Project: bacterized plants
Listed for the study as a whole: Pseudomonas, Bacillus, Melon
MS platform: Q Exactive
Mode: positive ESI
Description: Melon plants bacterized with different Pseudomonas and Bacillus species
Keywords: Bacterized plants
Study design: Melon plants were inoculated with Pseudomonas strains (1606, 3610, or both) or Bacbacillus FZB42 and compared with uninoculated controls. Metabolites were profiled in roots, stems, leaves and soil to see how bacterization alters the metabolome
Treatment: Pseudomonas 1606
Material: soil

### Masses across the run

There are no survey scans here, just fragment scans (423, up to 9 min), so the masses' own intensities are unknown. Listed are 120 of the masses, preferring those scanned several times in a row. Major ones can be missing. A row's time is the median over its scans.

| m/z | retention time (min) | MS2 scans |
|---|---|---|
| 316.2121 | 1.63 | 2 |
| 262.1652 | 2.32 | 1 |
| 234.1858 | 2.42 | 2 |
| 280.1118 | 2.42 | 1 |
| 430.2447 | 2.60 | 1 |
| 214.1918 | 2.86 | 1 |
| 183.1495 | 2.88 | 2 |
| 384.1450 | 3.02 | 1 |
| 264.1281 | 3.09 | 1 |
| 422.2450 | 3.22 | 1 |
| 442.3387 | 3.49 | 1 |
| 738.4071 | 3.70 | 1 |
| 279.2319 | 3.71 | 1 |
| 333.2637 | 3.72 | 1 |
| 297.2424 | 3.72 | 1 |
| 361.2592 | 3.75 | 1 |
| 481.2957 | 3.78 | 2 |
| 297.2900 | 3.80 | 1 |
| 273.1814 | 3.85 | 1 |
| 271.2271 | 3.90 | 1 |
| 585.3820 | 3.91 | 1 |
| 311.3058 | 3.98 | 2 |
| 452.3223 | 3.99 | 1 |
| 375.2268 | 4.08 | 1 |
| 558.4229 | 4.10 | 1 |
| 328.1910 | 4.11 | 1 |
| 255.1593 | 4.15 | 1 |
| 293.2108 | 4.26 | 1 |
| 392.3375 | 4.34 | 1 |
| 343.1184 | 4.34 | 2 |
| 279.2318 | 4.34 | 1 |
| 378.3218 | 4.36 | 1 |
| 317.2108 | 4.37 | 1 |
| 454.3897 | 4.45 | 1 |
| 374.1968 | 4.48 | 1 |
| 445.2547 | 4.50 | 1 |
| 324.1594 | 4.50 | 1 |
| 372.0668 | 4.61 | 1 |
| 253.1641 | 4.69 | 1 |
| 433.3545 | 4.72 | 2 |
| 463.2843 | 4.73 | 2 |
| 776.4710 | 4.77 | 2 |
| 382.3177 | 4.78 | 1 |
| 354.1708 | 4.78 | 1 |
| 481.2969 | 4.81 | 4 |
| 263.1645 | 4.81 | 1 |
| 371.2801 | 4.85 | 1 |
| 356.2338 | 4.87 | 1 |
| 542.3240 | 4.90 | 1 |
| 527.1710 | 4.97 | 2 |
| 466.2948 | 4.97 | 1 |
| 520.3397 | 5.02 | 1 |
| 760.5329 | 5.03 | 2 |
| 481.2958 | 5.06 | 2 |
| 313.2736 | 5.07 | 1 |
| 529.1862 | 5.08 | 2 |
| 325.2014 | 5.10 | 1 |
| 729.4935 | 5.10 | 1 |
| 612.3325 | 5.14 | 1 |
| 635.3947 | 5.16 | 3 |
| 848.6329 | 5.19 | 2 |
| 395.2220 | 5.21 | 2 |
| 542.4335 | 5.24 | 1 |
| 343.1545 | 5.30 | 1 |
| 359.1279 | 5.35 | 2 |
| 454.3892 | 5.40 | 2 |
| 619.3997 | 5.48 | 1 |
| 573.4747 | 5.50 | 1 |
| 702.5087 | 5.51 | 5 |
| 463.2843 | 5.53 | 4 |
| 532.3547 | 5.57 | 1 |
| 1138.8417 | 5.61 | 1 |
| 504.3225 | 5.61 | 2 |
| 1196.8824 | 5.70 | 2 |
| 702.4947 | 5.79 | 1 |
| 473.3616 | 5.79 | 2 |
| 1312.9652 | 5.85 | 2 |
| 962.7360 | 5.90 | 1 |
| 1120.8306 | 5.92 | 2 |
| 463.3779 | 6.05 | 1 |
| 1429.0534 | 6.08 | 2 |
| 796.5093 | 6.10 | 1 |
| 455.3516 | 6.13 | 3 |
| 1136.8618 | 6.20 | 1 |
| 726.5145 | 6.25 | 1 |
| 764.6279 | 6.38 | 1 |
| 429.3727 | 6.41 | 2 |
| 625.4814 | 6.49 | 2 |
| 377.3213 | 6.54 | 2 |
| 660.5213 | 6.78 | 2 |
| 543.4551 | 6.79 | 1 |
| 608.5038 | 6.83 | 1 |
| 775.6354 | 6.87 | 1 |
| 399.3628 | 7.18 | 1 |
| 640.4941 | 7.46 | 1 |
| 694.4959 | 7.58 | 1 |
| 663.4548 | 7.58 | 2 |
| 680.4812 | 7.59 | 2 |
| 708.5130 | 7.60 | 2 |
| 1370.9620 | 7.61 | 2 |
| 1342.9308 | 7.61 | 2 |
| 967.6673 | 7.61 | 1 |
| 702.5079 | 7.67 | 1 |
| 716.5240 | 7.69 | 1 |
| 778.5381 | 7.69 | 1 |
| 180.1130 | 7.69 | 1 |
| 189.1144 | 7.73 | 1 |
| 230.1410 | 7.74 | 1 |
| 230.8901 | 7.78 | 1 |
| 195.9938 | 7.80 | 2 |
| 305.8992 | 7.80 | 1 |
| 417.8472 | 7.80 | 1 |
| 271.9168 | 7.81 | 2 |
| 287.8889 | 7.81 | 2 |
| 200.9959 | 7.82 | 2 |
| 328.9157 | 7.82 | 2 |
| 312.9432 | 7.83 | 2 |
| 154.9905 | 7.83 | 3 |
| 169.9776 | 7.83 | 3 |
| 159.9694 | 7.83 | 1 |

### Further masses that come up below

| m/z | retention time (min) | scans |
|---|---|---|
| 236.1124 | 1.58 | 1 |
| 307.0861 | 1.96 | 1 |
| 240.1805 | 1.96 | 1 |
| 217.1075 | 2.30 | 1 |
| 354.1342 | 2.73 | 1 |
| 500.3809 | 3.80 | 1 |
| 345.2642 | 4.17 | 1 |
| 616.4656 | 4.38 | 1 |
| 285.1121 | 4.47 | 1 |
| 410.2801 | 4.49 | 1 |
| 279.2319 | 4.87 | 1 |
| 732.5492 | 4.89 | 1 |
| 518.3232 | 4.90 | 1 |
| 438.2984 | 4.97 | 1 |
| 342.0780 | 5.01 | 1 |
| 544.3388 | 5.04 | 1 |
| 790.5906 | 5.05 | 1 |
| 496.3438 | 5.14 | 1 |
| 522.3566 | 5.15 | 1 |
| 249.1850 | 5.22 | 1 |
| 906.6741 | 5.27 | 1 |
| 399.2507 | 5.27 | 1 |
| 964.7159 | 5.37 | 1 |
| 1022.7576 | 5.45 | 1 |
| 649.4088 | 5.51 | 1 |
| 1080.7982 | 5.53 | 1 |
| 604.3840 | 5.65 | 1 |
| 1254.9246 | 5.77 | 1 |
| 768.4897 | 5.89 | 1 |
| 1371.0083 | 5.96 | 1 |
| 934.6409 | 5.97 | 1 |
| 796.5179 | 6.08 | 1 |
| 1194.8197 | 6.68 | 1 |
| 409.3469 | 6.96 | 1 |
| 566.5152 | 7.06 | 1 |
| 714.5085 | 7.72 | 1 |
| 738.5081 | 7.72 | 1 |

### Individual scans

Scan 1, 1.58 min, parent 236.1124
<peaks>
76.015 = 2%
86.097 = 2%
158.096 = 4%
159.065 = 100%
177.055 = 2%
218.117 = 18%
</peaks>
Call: Likely triacetin, CC(=O)OCC(COC(C)=O)OC(C)=O (C9H14O6, [M+NH4]+). Estimated probability 0.88.
Candidates for C9H14O6 [M+NH4]+, with the chance of each:
  0.88 triacetin, CC(=O)OCC(COC(C)=O)OC(C)=O
  0.12 not listed
Assigned peaks:
  159.065 C7H11O4+ (C2H7NO2 lost)

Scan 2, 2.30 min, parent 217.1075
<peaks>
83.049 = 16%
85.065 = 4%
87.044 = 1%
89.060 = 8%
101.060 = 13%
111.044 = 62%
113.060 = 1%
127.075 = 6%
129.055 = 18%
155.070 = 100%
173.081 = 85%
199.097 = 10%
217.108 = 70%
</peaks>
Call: [M+H]+ of C10H16O5; best candidate, uncertain: Lactone G (AA-DEG), O=C1CCCCC(=O)OCCOCCO1. Estimated probability 0.62.
Candidates for C10H16O5 [M+H]+, with the chance of each:
  0.62 Lactone G (AA-DEG), O=C1CCCCC(=O)OCCOCCO1
  0.38 not listed
Assigned peaks:
  83.049 C5H7O+ (C5H10O4 lost)
  89.060 C4H9O2+ (C6H8O3 lost)
  101.060 C5H9O2+ (C5H8O3 lost)
  111.044 C6H7O2+ (C4H10O3 lost)
  127.075 C7H11O2+ (C3H6O3 lost)
  129.055 C6H9O3+ (C4H8O2 lost)
  155.070 C8H11O3+ (C2H6O2 lost)
  173.081 C8H13O4+ (C2H4O lost)
  199.097 C10H15O4+ (H2O lost)
  217.108 C10H17O5+ precursor

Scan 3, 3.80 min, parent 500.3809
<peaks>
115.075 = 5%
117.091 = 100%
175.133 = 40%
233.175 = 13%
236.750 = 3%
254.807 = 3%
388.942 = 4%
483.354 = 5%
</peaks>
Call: Likely PPG (8), CC(O)COC(C)COC(C)COC(C)COC(C)COC(C)COC(C)COC(C)CO (C24H50O9, [M+NH4]+). Estimated probability 0.76. Class: Organooxygen compounds.
Candidates for C24H50O9 [M+NH4]+, with the chance of each:
  0.76 PPG (8), CC(O)COC(C)COC(C)COC(C)COC(C)COC(C)COC(C)COC(C)CO
  0.05 OCCCOCCCOCCCOCCCOCCCOCCCOCCCOCCCO
  0.04 CC(O)COC(C)COC(C)COC(C)COCC(C)OCC(C)OCC(C)OCC(C)O
  0.15 not listed
Assigned peaks:
  115.075 C6H11O2+
  117.091 C6H13O2+
  175.133 C9H19O3+
  233.175 C12H25O4+
  483.354 C24H51O9+ (NH3 lost)

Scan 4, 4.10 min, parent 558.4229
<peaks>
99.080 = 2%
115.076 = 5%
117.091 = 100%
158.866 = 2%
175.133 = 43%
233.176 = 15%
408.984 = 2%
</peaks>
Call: [M+NH4]+ of C27H56O10; best candidate, uncertain: PPG (9), CC(O)COC(C)COC(C)COC(C)COC(C)COC(C)COC(C)COC(C)COC(C)CO. Estimated probability 0.67.
Candidates for C27H56O10 [M+NH4]+, with the chance of each:
  0.67 PPG (9), CC(O)COC(C)COC(C)COC(C)COC(C)COC(C)COC(C)COC(C)COC(C)CO
  0.33 not listed
Assigned peaks:
  115.076 C6H11O2+
  117.091 C6H13O2+
  175.133 C9H19O3+
  233.176 C12H25O4+

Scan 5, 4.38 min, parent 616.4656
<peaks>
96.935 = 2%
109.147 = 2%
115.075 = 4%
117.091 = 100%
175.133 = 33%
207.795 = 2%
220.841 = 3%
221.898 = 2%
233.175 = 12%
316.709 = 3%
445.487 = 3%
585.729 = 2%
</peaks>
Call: PPG (10), CC(O)COC(C)COC(C)COC(C)COC(C)COC(C)COC(C)COC(C)COC(C)COC(C)CO or a close isomer (C30H62O11, [M+NH4]+). Estimated probability 0.92. Class: Organooxygen compounds.
Candidates for C30H62O11 [M+NH4]+, with the chance of each:
  0.47 PPG (10), CC(O)COC(C)COC(C)COC(C)COC(C)COC(C)COC(C)COC(C)COC(C)COC(C)CO
  0.10 CC(O)COC(C)COC(C)COC(C)COC(C)COCC(C)OCC(C)OCC(C)OCC(C)OCC(C)O
  0.43 not listed
Assigned peaks:
  117.091 C6H13O2+
  175.133 C9H19O3+
  233.175 C12H25O4+

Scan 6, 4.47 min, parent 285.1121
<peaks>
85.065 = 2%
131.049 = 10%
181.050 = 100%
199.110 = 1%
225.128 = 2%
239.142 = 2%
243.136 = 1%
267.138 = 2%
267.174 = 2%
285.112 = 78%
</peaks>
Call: [M+H]+ of C17H16O4; a weak lead is Flavokawain b, COc1cc(O)c(C(=O)C=Cc2ccccc2)c(OC)c1 or something close to it. Estimated probability 0.57.
Candidates for C17H16O4 [M+H]+, with the chance of each:
  0.18 Flavokawain b, COc1cc(O)c(C(=O)C=Cc2ccccc2)c(OC)c1
  0.09 Alpinetin Methyl Ether, COc1cc(OC)c2c(c1)OC(c1ccccc1)CC2=O
  0.03 2',4'-dihydroxy-3'-methyl-6'-methoxychalcone, COc1cc(O)c(C)c(O)c1C(=O)C=Cc1ccccc1
  0.70 not listed
Assigned peaks:
  131.049 C9H7O+ (C8H10O3 lost)
  181.050 C9H9O4+ (C8H8 lost)
  285.112 C17H17O4+ precursor

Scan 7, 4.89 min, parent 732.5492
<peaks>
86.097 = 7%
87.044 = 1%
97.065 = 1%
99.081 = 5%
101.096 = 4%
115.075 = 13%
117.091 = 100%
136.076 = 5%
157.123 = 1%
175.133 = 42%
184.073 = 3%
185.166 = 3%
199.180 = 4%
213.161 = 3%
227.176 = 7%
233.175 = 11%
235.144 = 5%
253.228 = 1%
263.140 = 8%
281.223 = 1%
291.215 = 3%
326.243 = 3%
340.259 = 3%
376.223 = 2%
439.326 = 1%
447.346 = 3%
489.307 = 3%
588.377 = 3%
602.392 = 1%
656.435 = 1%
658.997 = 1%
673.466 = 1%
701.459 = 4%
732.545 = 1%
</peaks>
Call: Likely PPG (12), CC(O)COC(C)COC(C)COC(C)COC(C)COC(C)COC(C)COC(C)COC(C)COC(C)COC(C)COC(C)CO (C36H74O13, [M+NH4]+). Estimated probability 0.86.
Candidates for C36H74O13 [M+NH4]+, with the chance of each:
  0.86 PPG (12), CC(O)COC(C)COC(C)COC(C)COC(C)COC(C)COC(C)COC(C)COC(C)COC(C)COC(C)COC(C)CO
  0.14 not listed
Assigned peaks:
  99.081 C6H11O+
  115.075 C6H11O2+
  117.091 C6H13O2+
  175.133 C9H19O3+
  233.175 C12H25O4+
  732.545 C36H78NO13+ precursor

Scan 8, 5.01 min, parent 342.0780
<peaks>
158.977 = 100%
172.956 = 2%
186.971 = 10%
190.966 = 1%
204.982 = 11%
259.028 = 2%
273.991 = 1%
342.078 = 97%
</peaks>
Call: C15H17Cl2N3O2, seen as [M+H]+; assigned to Propiconazole, CCCC1COC(Cn2cncn2)(c2ccc(Cl)cc2Cl)O1. Estimated probability 0.95. Class: Benzene and substituted derivatives.
Candidates for C15H17Cl2N3O2 [M+H]+, with the chance of each:
  0.95 Propiconazole, CCCC1COC(Cn2cncn2)(c2ccc(Cl)cc2Cl)O1
  0.05 not listed
Assigned peaks:
  158.977 C7H5Cl2+ (C8H13N3O2 lost)
  186.971 C8H5Cl2O+ (C7H13N3O lost)
  204.982 C8H7Cl2O2+ (C7H11N3 lost)
  342.078 C15H18Cl2N3O2+ precursor

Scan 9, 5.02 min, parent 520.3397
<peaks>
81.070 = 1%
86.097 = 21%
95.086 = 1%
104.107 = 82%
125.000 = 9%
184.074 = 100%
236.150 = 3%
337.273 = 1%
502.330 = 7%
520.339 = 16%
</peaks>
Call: Fragments are those of a lysophosphatidylcholine. Mass fits LPC 18:2, C26H50NO7P, as [M+H]+.
Assigned peaks:
  86.097 C5H12N+
  104.107 C5H14NO+
  125.000 C2H6O4P+
  184.074 C5H15NO4P+
  502.330 C26H49NO6P+ (H2O lost)
  520.339 C26H51NO7P+ precursor

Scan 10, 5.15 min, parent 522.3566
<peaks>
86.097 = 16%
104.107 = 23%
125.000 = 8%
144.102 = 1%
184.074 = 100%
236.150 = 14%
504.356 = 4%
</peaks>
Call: Lipid: LPC 18:1 (C26H52NO7P, [M+H]+). Double-bond position and branching are not determined.
Assigned peaks:
  86.097 C5H12N+
  104.107 C5H14NO+
  125.000 C2H6O4P+
  184.074 C5H15NO4P+

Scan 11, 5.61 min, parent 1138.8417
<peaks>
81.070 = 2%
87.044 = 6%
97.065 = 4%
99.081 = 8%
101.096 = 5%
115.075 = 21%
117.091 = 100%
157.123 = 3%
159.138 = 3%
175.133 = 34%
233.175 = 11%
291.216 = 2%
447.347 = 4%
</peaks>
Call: [M+NH4]+ of C57H116O20; best candidate, uncertain: CC(O)COC(C)COC(C)COC(C)COC(C)COC(C)COC(C)COC(C)COC(C)COC(C)COC(C)COC(C)COC(C)COC(C)COC(C)COC(C)COC(C)COC(C)COC(C)CO. Estimated probability 0.62.
Candidates for C57H116O20 [M+NH4]+, with the chance of each:
  0.62 CC(O)COC(C)COC(C)COC(C)COC(C)COC(C)COC(C)COC(C)COC(C)COC(C)COC(C)COC(C)COC(C)COC(C)COC(C)COC(C)COC(C)COC(C)COC(C)CO
  0.38 not listed
Assigned peaks:
  87.044 C4H7O2+
  97.065 C6H9O+
  99.081 C6H11O+
  101.096 C6H13O+
  115.075 C6H11O2+
  117.091 C6H13O2+
  175.133 C9H19O3+
  233.175 C12H25O4+
  447.347 C28H47O4+

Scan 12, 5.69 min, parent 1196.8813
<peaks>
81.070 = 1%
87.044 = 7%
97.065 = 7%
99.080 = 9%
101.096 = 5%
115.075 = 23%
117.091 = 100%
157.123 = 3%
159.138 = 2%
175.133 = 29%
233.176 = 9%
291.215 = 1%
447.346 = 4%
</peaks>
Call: [M+NH4]+ of C60H122O21; best candidate, uncertain: CC(O)COC(C)COC(C)COC(C)COC(C)COC(C)COC(C)COC(C)COC(C)COC(C)COC(C)COC(C)COC(C)COC(C)COC(C)COC(C)COC(C)COC(C)COC(C)COC(C)CO. Estimated probability 0.66.
Candidates for C60H122O21 [M+NH4]+, with the chance of each:
  0.66 CC(O)COC(C)COC(C)COC(C)COC(C)COC(C)COC(C)COC(C)COC(C)COC(C)COC(C)COC(C)COC(C)COC(C)COC(C)COC(C)COC(C)COC(C)COC(C)COC(C)CO
  0.34 not listed
Assigned peaks:
  87.044 C4H7O2+
  97.065 C6H9O+
  99.080 C6H11O+
  101.096 C6H13O+
  115.075 C6H11O2+
  117.091 C6H13O2+
  175.133 C9H19O3+
  233.176 C12H25O4+

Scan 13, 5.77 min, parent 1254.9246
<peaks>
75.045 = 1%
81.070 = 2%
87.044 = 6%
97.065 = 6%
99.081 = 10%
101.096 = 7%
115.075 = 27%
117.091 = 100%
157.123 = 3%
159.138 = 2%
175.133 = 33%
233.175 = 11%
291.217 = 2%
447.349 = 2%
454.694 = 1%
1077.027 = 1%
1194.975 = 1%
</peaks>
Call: Likely CC(O)COC(C)COC(C)COC(C)COC(C)COC(C)COC(C)COC(C)COC(C)COC(C)COC(C)COC(C)COC(C)COC(C)COC(C)COC(C)COC(C)COC(C)COC(C)COC(C)COC(C)CO (C63H128O22, [M+NH4]+). Estimated probability 0.77.
Candidates for C63H128O22 [M+NH4]+, with the chance of each:
  0.77 CC(O)COC(C)COC(C)COC(C)COC(C)COC(C)COC(C)COC(C)COC(C)COC(C)COC(C)COC(C)COC(C)COC(C)COC(C)COC(C)COC(C)COC(C)COC(C)COC(C)COC(C)CO
  0.23 not listed
Assigned peaks:
  87.044 C4H7O2+
  97.065 C6H9O+
  99.081 C6H11O+
  101.096 C6H13O+
  115.075 C6H11O2+
  117.091 C6H13O2+
  175.133 C9H19O3+
  233.175 C12H25O4+

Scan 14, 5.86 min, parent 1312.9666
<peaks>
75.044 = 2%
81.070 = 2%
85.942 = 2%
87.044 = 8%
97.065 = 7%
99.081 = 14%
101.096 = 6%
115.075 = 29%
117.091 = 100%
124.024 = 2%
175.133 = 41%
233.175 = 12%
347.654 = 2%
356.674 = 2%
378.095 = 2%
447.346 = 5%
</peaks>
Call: [M+NH4]+ of C66H134O23; best candidate, uncertain: CC(O)COC(C)COC(C)COC(C)COC(C)COC(C)COC(C)COC(C)COC(C)COC(C)COC(C)COC(C)COC(C)COC(C)COC(C)COC(C)COC(C)COC(C)COC(C)COC(C)COC(C)COC(C)CO. Estimated probability 0.63.
Candidates for C66H134O23 [M+NH4]+, with the chance of each:
  0.63 CC(O)COC(C)COC(C)COC(C)COC(C)COC(C)COC(C)COC(C)COC(C)COC(C)COC(C)COC(C)COC(C)COC(C)COC(C)COC(C)COC(C)COC(C)COC(C)COC(C)COC(C)COC(C)CO
  0.37 not listed
Assigned peaks:
  87.044 C4H7O2+
  97.065 C6H9O+
  99.081 C6H11O+
  101.096 C6H13O+
  115.075 C6H11O2+
  117.091 C6H13O2+
  175.133 C9H19O3+
  233.175 C12H25O4+
  447.346 C28H47O4+

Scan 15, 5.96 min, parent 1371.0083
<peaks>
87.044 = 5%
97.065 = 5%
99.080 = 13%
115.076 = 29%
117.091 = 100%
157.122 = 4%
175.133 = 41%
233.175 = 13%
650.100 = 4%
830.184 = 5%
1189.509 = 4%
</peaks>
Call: Likely CC(O)COC(C)COC(C)COC(C)COC(C)COC(C)COC(C)COC(C)COC(C)COC(C)COC(C)COC(C)COC(C)COC(C)COC(C)COC(C)COC(C)COC(C)COC(C)COC(C)COC(C)COC(C)COC(C)CO (C69H140O24, [M+NH4]+). Estimated probability 0.71.
Candidates for C69H140O24 [M+NH4]+, with the chance of each:
  0.71 CC(O)COC(C)COC(C)COC(C)COC(C)COC(C)COC(C)COC(C)COC(C)COC(C)COC(C)COC(C)COC(C)COC(C)COC(C)COC(C)COC(C)COC(C)COC(C)COC(C)COC(C)COC(C)COC(C)CO
  0.29 not listed
Assigned peaks:
  87.044 C4H7O2+
  97.065 C6H9O+
  99.080 C6H11O+
  115.076 C6H11O2+
  117.091 C6H13O2+
  157.122 C9H17O2+
  175.133 C9H19O3+
  233.175 C12H25O4+

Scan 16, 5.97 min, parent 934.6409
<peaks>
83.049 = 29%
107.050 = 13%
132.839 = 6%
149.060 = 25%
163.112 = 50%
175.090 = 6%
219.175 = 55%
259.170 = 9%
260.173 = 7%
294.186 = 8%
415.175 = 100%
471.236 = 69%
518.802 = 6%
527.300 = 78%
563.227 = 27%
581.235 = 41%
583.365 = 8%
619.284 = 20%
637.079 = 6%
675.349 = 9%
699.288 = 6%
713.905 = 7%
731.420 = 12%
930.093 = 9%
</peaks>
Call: Likely CC(C)(C)c1cc(CCC(=O)OCC(CO)(COC(=O)CCc2cc(C(C)(C)C)c(O)c(C(C)(C)C)c2)COC(=O)CCc2cc(C(C)(C)C)c(O)c(C(C)(C)C)c2)cc(C(C)(C)C)c1O (C56H84O10, [M+NH4]+). Estimated probability 0.72.
Candidates for C56H84O10 [M+NH4]+, with the chance of each:
  0.72 CC(C)(C)c1cc(CCC(=O)OCC(CO)(COC(=O)CCc2cc(C(C)(C)C)c(O)c(C(C)(C)C)c2)COC(=O)CCc2cc(C(C)(C)C)c(O)c(C(C)(C)C)c2)cc(C(C)(C)C)c1O
  0.28 not listed
Assigned peaks:
  83.049 C5H7O+
  107.050 C7H7O+ hydroxybenzyl
  149.060 C9H9O2+
  163.112 C11H15O+
  219.175 C15H23O+
  259.170 C17H23O2+
  294.186 C20H24NO+
  415.175 C23H27O7+
  471.236 C27H35O7+
  527.300 C31H43O7+
  581.235 C32H37O10+
  583.365 C35H51O7+

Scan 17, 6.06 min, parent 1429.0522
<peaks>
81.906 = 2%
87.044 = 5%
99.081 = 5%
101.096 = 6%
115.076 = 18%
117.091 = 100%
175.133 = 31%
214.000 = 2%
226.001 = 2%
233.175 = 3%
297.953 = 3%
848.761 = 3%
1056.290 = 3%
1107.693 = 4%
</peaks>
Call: [M+NH4]+ of C72H146O25; best candidate, uncertain: CC(O)COC(C)COC(C)COC(C)COC(C)COC(C)COC(C)COC(C)COC(C)COC(C)COC(C)COC(C)COC(C)COC(C)COC(C)COC(C)COC(C)COC(C)COC(C)COC(C)COC(C)COC(C)COC(C)COC(C)CO. Estimated probability 0.63.
Candidates for C72H146O25 [M+NH4]+, with the chance of each:
  0.63 CC(O)COC(C)COC(C)COC(C)COC(C)COC(C)COC(C)COC(C)COC(C)COC(C)COC(C)COC(C)COC(C)COC(C)COC(C)COC(C)COC(C)COC(C)COC(C)COC(C)COC(C)COC(C)COC(C)COC(C)CO
  0.37 not listed
Assigned peaks:
  87.044 C4H7O2+
  99.081 C6H11O+
  101.096 C6H13O+
  115.076 C6H11O2+
  117.091 C6H13O2+
  175.133 C9H19O3+

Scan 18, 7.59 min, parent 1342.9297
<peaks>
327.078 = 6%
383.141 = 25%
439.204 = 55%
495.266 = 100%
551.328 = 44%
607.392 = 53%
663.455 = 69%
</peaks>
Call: [2M+NH4]+ of C42H63O4P; best candidate, uncertain: Tris(2,4-di-tert-butylphenyl)phosphate, CC(C)(C)c1ccc(OP(=O)(Oc2ccc(C(C)(C)C)cc2C(C)(C)C)Oc2ccc(C(C)(C)C)cc2C(C)(C)C)c(C(C)(C)C)c1. This ion alone may not settle the call. Estimated probability 0.63.

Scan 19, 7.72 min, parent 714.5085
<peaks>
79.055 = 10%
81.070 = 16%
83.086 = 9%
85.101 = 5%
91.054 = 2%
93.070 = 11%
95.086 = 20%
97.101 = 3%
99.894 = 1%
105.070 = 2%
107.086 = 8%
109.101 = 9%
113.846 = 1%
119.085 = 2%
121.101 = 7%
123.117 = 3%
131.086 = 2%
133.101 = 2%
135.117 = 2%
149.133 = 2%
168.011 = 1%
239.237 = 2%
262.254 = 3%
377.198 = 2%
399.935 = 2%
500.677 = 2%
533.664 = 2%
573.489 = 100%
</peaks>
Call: Level 3: PE 34:3 | C39H72NO8P | [M+H]+.
Assigned peaks:
  79.055 C6H7+
  81.070 C6H9+
  83.086 C6H11+
  85.101 C6H13+
  93.070 C7H9+
  95.086 C7H11+
  107.086 C8H11+
  109.101 C8H13+
  121.101 C9H13+
  573.489 C37H65O4+ (C2H8NO4P lost)

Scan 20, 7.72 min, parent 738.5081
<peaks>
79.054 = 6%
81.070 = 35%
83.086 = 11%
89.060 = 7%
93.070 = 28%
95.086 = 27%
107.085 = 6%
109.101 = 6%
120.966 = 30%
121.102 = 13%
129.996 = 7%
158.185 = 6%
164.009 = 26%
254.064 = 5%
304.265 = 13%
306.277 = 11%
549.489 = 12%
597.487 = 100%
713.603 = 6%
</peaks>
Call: Fragments are those of a phosphatidylethanolamine. Mass fits PE 36:5, C41H72NO8P, as [M+H]+.
Assigned peaks:
  79.054 C6H7+
  81.070 C6H9+
  83.086 C6H11+
  93.070 C7H9+
  95.086 C7H11+
  107.085 C8H11+
  109.101 C8H13+
  121.102 C9H13+
  304.265 C20H34NO+
  306.277 C20H36NO+
  549.489 C35H65O4+ (C6H8NO4P lost)
  597.487 C39H65O4+ (C2H8NO4P lost)

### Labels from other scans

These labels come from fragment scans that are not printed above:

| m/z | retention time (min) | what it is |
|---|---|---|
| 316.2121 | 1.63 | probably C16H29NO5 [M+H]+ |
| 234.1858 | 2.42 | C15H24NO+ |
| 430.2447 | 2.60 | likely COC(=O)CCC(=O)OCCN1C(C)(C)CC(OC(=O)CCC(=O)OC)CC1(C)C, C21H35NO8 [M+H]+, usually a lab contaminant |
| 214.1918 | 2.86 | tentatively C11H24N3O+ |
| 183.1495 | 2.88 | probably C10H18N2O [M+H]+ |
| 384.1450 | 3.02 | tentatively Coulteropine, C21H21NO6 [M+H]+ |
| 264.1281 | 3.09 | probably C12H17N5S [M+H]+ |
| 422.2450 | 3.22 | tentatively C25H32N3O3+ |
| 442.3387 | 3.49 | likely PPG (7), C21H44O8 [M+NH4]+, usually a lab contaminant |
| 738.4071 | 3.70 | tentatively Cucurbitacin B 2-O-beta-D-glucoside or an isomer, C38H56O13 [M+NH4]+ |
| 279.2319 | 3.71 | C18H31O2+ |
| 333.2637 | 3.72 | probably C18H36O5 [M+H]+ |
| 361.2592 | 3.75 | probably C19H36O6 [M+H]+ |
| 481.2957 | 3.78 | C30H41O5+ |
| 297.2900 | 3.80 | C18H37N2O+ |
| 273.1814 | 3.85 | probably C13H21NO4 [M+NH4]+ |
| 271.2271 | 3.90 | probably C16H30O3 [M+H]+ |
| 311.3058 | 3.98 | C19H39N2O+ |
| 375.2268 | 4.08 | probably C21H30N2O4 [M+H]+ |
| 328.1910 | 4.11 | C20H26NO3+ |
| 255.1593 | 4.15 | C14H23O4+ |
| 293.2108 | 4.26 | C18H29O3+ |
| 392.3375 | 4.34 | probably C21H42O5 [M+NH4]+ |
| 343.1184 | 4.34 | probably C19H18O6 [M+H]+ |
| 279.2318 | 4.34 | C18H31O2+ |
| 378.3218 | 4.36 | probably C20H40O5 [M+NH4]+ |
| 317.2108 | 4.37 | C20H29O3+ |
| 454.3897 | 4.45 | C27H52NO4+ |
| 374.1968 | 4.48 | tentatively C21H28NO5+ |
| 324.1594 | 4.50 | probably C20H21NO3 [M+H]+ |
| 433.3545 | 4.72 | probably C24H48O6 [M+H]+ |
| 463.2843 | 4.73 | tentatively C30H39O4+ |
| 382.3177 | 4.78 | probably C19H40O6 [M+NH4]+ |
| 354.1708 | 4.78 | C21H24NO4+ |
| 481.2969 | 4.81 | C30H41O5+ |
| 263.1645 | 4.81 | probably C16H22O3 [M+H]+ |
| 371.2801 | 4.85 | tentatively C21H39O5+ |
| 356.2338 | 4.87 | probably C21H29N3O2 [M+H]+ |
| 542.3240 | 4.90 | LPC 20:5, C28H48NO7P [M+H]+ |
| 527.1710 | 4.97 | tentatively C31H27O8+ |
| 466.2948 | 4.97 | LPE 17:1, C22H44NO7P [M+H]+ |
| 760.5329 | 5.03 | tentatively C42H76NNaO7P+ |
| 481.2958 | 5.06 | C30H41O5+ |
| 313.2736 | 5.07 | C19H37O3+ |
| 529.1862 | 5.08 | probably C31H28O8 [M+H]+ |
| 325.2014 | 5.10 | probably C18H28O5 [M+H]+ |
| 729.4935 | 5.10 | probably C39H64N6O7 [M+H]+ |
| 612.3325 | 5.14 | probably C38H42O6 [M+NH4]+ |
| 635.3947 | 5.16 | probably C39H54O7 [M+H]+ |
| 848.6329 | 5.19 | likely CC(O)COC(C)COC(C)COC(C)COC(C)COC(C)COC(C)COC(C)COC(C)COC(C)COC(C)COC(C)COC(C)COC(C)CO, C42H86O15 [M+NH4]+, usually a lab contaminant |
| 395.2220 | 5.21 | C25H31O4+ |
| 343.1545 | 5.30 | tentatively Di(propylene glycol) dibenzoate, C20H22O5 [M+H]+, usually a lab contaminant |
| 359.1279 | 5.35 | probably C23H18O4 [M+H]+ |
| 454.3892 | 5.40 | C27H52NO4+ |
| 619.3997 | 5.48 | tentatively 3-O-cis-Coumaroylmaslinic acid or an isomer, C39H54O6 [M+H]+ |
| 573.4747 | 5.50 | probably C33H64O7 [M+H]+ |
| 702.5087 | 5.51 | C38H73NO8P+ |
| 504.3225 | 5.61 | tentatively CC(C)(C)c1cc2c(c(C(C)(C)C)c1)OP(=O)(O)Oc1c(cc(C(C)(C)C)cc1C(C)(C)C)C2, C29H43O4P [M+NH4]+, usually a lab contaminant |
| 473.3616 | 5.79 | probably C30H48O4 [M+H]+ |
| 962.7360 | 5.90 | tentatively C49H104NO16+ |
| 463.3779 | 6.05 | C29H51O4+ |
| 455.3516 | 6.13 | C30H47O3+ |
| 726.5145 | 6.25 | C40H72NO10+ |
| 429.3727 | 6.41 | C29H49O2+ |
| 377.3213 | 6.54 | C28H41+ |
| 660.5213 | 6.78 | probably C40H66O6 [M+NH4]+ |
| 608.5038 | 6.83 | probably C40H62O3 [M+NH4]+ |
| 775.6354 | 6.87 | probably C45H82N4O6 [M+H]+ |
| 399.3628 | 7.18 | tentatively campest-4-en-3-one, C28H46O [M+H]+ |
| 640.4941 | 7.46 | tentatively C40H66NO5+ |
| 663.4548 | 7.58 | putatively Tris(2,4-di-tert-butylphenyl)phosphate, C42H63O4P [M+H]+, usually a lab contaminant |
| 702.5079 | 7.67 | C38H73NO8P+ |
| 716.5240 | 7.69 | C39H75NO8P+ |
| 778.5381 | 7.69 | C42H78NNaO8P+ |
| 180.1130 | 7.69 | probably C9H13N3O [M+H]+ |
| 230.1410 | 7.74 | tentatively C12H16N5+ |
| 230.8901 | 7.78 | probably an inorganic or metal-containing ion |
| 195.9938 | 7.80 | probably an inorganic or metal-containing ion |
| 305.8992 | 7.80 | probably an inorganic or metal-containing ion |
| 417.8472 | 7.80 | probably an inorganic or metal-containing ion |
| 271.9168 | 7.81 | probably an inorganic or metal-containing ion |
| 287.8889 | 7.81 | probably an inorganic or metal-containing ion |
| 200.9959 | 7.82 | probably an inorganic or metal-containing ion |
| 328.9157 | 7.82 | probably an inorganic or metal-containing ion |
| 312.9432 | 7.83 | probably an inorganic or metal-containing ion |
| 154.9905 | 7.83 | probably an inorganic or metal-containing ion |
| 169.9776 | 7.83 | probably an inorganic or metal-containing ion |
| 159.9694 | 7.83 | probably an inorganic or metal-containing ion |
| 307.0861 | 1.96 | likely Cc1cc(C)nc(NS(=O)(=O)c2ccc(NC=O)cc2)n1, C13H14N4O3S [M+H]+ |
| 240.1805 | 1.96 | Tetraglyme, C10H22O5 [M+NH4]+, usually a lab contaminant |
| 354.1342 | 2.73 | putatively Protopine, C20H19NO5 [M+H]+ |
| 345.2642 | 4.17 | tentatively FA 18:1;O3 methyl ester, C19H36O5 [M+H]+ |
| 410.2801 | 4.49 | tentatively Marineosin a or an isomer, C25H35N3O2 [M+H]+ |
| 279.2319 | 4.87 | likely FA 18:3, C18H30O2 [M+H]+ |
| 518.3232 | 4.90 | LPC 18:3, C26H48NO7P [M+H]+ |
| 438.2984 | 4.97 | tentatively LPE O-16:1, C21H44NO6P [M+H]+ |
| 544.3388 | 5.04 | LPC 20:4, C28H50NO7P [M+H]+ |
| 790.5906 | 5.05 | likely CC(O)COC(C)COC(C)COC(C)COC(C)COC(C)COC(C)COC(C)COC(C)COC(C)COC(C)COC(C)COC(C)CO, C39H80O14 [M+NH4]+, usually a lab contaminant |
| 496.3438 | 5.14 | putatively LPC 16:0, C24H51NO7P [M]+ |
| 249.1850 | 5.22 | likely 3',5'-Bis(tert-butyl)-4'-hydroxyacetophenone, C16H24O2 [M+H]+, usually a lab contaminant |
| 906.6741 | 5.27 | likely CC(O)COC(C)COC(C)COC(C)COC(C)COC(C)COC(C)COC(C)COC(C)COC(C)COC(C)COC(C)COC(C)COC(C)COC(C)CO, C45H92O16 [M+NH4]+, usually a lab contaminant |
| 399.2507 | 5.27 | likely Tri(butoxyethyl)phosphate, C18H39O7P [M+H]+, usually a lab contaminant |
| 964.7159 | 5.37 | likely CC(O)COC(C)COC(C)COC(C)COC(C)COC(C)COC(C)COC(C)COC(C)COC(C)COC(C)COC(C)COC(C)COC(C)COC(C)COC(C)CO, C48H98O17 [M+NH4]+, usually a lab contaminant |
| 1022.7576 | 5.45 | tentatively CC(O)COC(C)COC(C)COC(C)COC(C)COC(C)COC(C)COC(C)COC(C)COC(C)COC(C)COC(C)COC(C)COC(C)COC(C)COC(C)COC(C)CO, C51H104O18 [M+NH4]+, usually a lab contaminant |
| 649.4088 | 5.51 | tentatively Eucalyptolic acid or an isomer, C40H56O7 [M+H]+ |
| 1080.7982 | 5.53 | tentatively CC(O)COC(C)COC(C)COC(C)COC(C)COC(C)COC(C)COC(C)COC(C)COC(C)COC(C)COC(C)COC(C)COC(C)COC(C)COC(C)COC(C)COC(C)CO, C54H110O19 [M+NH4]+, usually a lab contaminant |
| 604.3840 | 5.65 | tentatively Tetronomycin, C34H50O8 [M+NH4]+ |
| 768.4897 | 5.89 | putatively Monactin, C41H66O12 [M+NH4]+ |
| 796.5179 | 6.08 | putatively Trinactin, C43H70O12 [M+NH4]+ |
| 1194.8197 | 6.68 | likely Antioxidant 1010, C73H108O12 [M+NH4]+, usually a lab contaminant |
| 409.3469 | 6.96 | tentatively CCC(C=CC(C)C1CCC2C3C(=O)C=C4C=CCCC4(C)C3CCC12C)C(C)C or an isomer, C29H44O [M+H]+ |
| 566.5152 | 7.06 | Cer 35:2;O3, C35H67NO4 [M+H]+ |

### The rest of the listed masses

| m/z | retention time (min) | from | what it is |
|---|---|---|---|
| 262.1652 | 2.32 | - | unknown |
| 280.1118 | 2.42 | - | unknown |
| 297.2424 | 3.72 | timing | probably [M+H-2H2O]+ of the molecule that gives 333.2637 (C18H36O5) |
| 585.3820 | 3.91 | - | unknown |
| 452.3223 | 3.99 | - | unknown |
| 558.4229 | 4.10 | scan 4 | tentatively PPG (9), C27H56O10 [M+NH4]+, usually a lab contaminant |
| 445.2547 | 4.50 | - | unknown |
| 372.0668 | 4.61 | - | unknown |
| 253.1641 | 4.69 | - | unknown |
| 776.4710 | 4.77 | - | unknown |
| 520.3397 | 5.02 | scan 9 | LPC 18:2, C26H50NO7P [M+H]+ |
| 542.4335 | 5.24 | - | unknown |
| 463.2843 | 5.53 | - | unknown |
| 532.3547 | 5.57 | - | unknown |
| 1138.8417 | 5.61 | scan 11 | tentatively CC(O)COC(C)COC(C)COC(C)COC(C)COC(C)COC(C)COC(C)COC(C)COC(C)COC(C)COC(C)COC(C)COC(C)COC(C)COC(C)COC(C)COC(C)COC(C)CO, C57H116O20 [M+NH4]+, usually a lab contaminant |
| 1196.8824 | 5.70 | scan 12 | tentatively CC(O)COC(C)COC(C)COC(C)COC(C)COC(C)COC(C)COC(C)COC(C)COC(C)COC(C)COC(C)COC(C)COC(C)COC(C)COC(C)COC(C)COC(C)COC(C)COC(C)CO, C60H122O21 [M+NH4]+, usually a lab contaminant |
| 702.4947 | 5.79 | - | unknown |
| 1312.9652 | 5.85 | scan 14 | tentatively CC(O)COC(C)COC(C)COC(C)COC(C)COC(C)COC(C)COC(C)COC(C)COC(C)COC(C)COC(C)COC(C)COC(C)COC(C)COC(C)COC(C)COC(C)COC(C)COC(C)COC(C)COC(C)CO, C66H134O23 [M+NH4]+, usually a lab contaminant |
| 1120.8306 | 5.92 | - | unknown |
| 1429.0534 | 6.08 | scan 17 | tentatively CC(O)COC(C)COC(C)COC(C)COC(C)COC(C)COC(C)COC(C)COC(C)COC(C)COC(C)COC(C)COC(C)COC(C)COC(C)COC(C)COC(C)COC(C)COC(C)COC(C)COC(C)COC(C)COC(C)COC(C)CO, C72H146O25 [M+NH4]+, usually a lab contaminant |
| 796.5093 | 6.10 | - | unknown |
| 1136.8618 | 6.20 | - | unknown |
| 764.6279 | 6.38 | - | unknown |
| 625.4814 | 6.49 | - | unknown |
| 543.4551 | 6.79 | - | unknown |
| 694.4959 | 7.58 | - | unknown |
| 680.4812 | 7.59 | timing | probably [M+NH4]+ of the molecule that gives 663.4548 (putatively Tris(2,4-di-tert-butylphenyl)phosphate), usually a lab contaminant |
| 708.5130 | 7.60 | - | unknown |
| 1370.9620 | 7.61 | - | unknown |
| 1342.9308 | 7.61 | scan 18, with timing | probably [2M+NH4]+ of the molecule that gives 663.4548 (putatively Tris(2,4-di-tert-butylphenyl)phosphate), usually a lab contaminant |
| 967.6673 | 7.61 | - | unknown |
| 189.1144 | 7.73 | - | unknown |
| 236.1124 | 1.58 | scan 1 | likely triacetin, C9H14O6 [M+NH4]+ |
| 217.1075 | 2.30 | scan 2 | tentatively Lactone G (AA-DEG), C10H16O5 [M+H]+, usually a lab contaminant |
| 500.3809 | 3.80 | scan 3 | likely PPG (8), C24H50O9 [M+NH4]+, usually a lab contaminant |
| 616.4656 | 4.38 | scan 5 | PPG (10) or an isomer, C30H62O11 [M+NH4]+, usually a lab contaminant |
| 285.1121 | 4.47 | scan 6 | tentatively Flavokawain b or an isomer, C17H16O4 [M+H]+ |
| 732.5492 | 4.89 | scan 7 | likely PPG (12), C36H74O13 [M+NH4]+, usually a lab contaminant |
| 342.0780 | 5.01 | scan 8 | Propiconazole, C15H17Cl2N3O2 [M+H]+ |
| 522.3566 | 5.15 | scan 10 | LPC 18:1, C26H52NO7P [M+H]+ |
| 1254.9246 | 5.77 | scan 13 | likely CC(O)COC(C)COC(C)COC(C)COC(C)COC(C)COC(C)COC(C)COC(C)COC(C)COC(C)COC(C)COC(C)COC(C)COC(C)COC(C)COC(C)COC(C)COC(C)COC(C)COC(C)CO, C63H128O22 [M+NH4]+, usually a lab contaminant |
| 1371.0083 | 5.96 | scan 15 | likely CC(O)COC(C)COC(C)COC(C)COC(C)COC(C)COC(C)COC(C)COC(C)COC(C)COC(C)COC(C)COC(C)COC(C)COC(C)COC(C)COC(C)COC(C)COC(C)COC(C)COC(C)COC(C)COC(C)CO, C69H140O24 [M+NH4]+, usually a lab contaminant |
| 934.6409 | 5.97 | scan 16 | likely CC(C)(C)c1cc(CCC(=O)OCC(CO)(COC(=O)CCc2cc(C(C)(C)C)c(O)c(C(C)(C)C)c2)COC(=O)CCc2cc(C(C)(C)C)c(O)c(C(C)(C)C)c2)cc(C(C)(C)C)c1O, C56H84O10 [M+NH4]+, usually a lab contaminant |
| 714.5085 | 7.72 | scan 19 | PE 34:3, C39H72NO8P [M+H]+ |
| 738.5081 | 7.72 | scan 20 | PE 36:5, C41H72NO8P [M+H]+ |

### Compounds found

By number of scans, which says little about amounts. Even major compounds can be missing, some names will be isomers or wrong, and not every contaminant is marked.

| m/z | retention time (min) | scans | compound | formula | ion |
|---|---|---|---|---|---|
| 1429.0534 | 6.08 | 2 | tentatively CC(O)COC(C)COC(C)COC(C)COC(C)COC(C)COC(C)COC(C)COC(C)COC(C)COC(C)COC(C)COC(C)COC(C)COC(C)COC(C)COC(C)COC(C)COC(C)COC(C)COC(C)COC(C)COC(C)COC(C)CO, usually a lab contaminant | C72H146O25 | [M+NH4]+ |
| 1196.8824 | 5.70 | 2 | tentatively CC(O)COC(C)COC(C)COC(C)COC(C)COC(C)COC(C)COC(C)COC(C)COC(C)COC(C)COC(C)COC(C)COC(C)COC(C)COC(C)COC(C)COC(C)COC(C)COC(C)CO, usually a lab contaminant | C60H122O21 | [M+NH4]+ |
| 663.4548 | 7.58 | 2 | putatively Tris(2,4-di-tert-butylphenyl)phosphate, usually a lab contaminant | C42H63O4P | [M+H]+ |
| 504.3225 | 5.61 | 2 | tentatively CC(C)(C)c1cc2c(c(C(C)(C)C)c1)OP(=O)(O)Oc1c(cc(C(C)(C)C)cc1C(C)(C)C)C2, usually a lab contaminant | C29H43O4P | [M+NH4]+ |
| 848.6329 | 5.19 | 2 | likely CC(O)COC(C)COC(C)COC(C)COC(C)COC(C)COC(C)COC(C)COC(C)COC(C)COC(C)COC(C)COC(C)COC(C)CO, usually a lab contaminant | C42H86O15 | [M+NH4]+ |
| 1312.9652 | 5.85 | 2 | tentatively CC(O)COC(C)COC(C)COC(C)COC(C)COC(C)COC(C)COC(C)COC(C)COC(C)COC(C)COC(C)COC(C)COC(C)COC(C)COC(C)COC(C)COC(C)COC(C)COC(C)COC(C)COC(C)CO, usually a lab contaminant | C66H134O23 | [M+NH4]+ |
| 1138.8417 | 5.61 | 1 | tentatively CC(O)COC(C)COC(C)COC(C)COC(C)COC(C)COC(C)COC(C)COC(C)COC(C)COC(C)COC(C)COC(C)COC(C)COC(C)COC(C)COC(C)COC(C)COC(C)CO, usually a lab contaminant | C57H116O20 | [M+NH4]+ |
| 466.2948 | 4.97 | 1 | LPE 17:1 | C22H44NO7P | [M+H]+ |
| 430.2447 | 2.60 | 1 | likely COC(=O)CCC(=O)OCCN1C(C)(C)CC(OC(=O)CCC(=O)OC)CC1(C)C, usually a lab contaminant | C21H35NO8 | [M+H]+ |
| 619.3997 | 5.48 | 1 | tentatively 3-O-cis-Coumaroylmaslinic acid or an isomer | C39H54O6 | [M+H]+ |
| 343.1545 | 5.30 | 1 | tentatively Di(propylene glycol) dibenzoate, usually a lab contaminant | C20H22O5 | [M+H]+ |
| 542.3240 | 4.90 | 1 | LPC 20:5 | C28H48NO7P | [M+H]+ |
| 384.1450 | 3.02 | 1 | tentatively Coulteropine | C21H21NO6 | [M+H]+ |
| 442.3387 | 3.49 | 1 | likely PPG (7), usually a lab contaminant | C21H44O8 | [M+NH4]+ |
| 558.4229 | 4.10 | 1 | tentatively PPG (9), usually a lab contaminant | C27H56O10 | [M+NH4]+ |
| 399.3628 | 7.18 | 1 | tentatively campest-4-en-3-one | C28H46O | [M+H]+ |
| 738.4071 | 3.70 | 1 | tentatively Cucurbitacin B 2-O-beta-D-glucoside or an isomer | C38H56O13 | [M+NH4]+ |
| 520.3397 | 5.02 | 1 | LPC 18:2 | C26H50NO7P | [M+H]+ |
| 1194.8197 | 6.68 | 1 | likely Antioxidant 1010, usually a lab contaminant | C73H108O12 | [M+NH4]+ |
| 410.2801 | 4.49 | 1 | tentatively Marineosin a or an isomer | C25H35N3O2 | [M+H]+ |
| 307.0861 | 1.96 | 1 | likely Cc1cc(C)nc(NS(=O)(=O)c2ccc(NC=O)cc2)n1 | C13H14N4O3S | [M+H]+ |
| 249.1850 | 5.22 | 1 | likely 3',5'-Bis(tert-butyl)-4'-hydroxyacetophenone, usually a lab contaminant | C16H24O2 | [M+H]+ |
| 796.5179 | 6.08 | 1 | putatively Trinactin | C43H70O12 | [M+NH4]+ |
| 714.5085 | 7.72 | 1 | PE 34:3 | C39H72NO8P | [M+H]+ |
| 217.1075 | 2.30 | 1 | tentatively Lactone G (AA-DEG), usually a lab contaminant | C10H16O5 | [M+H]+ |
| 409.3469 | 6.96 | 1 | tentatively CCC(C=CC(C)C1CCC2C3C(=O)C=C4C=CCCC4(C)C3CCC12C)C(C)C or an isomer | C29H44O | [M+H]+ |
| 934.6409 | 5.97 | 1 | likely CC(C)(C)c1cc(CCC(=O)OCC(CO)(COC(=O)CCc2cc(C(C)(C)C)c(O)c(C(C)(C)C)c2)COC(=O)CCc2cc(C(C)(C)C)c(O)c(C(C)(C)C)c2)cc(C(C)(C)C)c1O, usually a lab contaminant | C56H84O10 | [M+NH4]+ |
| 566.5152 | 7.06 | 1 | Cer 35:2;O3 | C35H67NO4 | [M+H]+ |
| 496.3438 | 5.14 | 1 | putatively LPC 16:0 | C24H51NO7P | [M]+ |
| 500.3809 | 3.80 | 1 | likely PPG (8), usually a lab contaminant | C24H50O9 | [M+NH4]+ |
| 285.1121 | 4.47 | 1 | tentatively Flavokawain b or an isomer | C17H16O4 | [M+H]+ |
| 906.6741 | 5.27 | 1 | likely CC(O)COC(C)COC(C)COC(C)COC(C)COC(C)COC(C)COC(C)COC(C)COC(C)COC(C)COC(C)COC(C)COC(C)COC(C)CO, usually a lab contaminant | C45H92O16 | [M+NH4]+ |
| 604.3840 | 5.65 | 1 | tentatively Tetronomycin | C34H50O8 | [M+NH4]+ |
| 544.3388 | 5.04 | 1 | LPC 20:4 | C28H50NO7P | [M+H]+ |
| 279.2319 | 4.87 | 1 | likely FA 18:3 | C18H30O2 | [M+H]+ |
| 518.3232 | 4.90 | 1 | LPC 18:3 | C26H48NO7P | [M+H]+ |
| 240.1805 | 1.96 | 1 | Tetraglyme, usually a lab contaminant | C10H22O5 | [M+NH4]+ |
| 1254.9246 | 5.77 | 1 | likely CC(O)COC(C)COC(C)COC(C)COC(C)COC(C)COC(C)COC(C)COC(C)COC(C)COC(C)COC(C)COC(C)COC(C)COC(C)COC(C)COC(C)COC(C)COC(C)COC(C)COC(C)CO, usually a lab contaminant | C63H128O22 | [M+NH4]+ |
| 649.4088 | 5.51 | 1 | tentatively Eucalyptolic acid or an isomer | C40H56O7 | [M+H]+ |
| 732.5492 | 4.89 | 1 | likely PPG (12), usually a lab contaminant | C36H74O13 | [M+NH4]+ |
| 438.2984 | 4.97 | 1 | tentatively LPE O-16:1 | C21H44NO6P | [M+H]+ |
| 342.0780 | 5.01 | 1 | Propiconazole | C15H17Cl2N3O2 | [M+H]+ |
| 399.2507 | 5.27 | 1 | likely Tri(butoxyethyl)phosphate, usually a lab contaminant | C18H39O7P | [M+H]+ |
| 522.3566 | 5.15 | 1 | LPC 18:1 | C26H52NO7P | [M+H]+ |
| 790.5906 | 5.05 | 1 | likely CC(O)COC(C)COC(C)COC(C)COC(C)COC(C)COC(C)COC(C)COC(C)COC(C)COC(C)COC(C)COC(C)CO, usually a lab contaminant | C39H80O14 | [M+NH4]+ |
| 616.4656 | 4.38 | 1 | PPG (10) or an isomer, usually a lab contaminant | C30H62O11 | [M+NH4]+ |
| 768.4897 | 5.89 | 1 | putatively Monactin | C41H66O12 | [M+NH4]+ |
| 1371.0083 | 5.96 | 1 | likely CC(O)COC(C)COC(C)COC(C)COC(C)COC(C)COC(C)COC(C)COC(C)COC(C)COC(C)COC(C)COC(C)COC(C)COC(C)COC(C)COC(C)COC(C)COC(C)COC(C)COC(C)COC(C)COC(C)CO, usually a lab contaminant | C69H140O24 | [M+NH4]+ |
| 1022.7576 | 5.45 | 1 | tentatively CC(O)COC(C)COC(C)COC(C)COC(C)COC(C)COC(C)COC(C)COC(C)COC(C)COC(C)COC(C)COC(C)COC(C)COC(C)COC(C)COC(C)CO, usually a lab contaminant | C51H104O18 | [M+NH4]+ |
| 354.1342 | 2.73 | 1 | putatively Protopine | C20H19NO5 | [M+H]+ |
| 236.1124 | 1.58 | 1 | likely triacetin | C9H14O6 | [M+NH4]+ |
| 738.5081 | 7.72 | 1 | PE 36:5 | C41H72NO8P | [M+H]+ |
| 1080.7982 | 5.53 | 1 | tentatively CC(O)COC(C)COC(C)COC(C)COC(C)COC(C)COC(C)COC(C)COC(C)COC(C)COC(C)COC(C)COC(C)COC(C)COC(C)COC(C)COC(C)COC(C)CO, usually a lab contaminant | C54H110O19 | [M+NH4]+ |
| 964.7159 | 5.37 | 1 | likely CC(O)COC(C)COC(C)COC(C)COC(C)COC(C)COC(C)COC(C)COC(C)COC(C)COC(C)COC(C)COC(C)COC(C)COC(C)COC(C)CO, usually a lab contaminant | C48H98O17 | [M+NH4]+ |
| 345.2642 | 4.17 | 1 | tentatively FA 18:1;O3 methyl ester | C19H36O5 | [M+H]+ |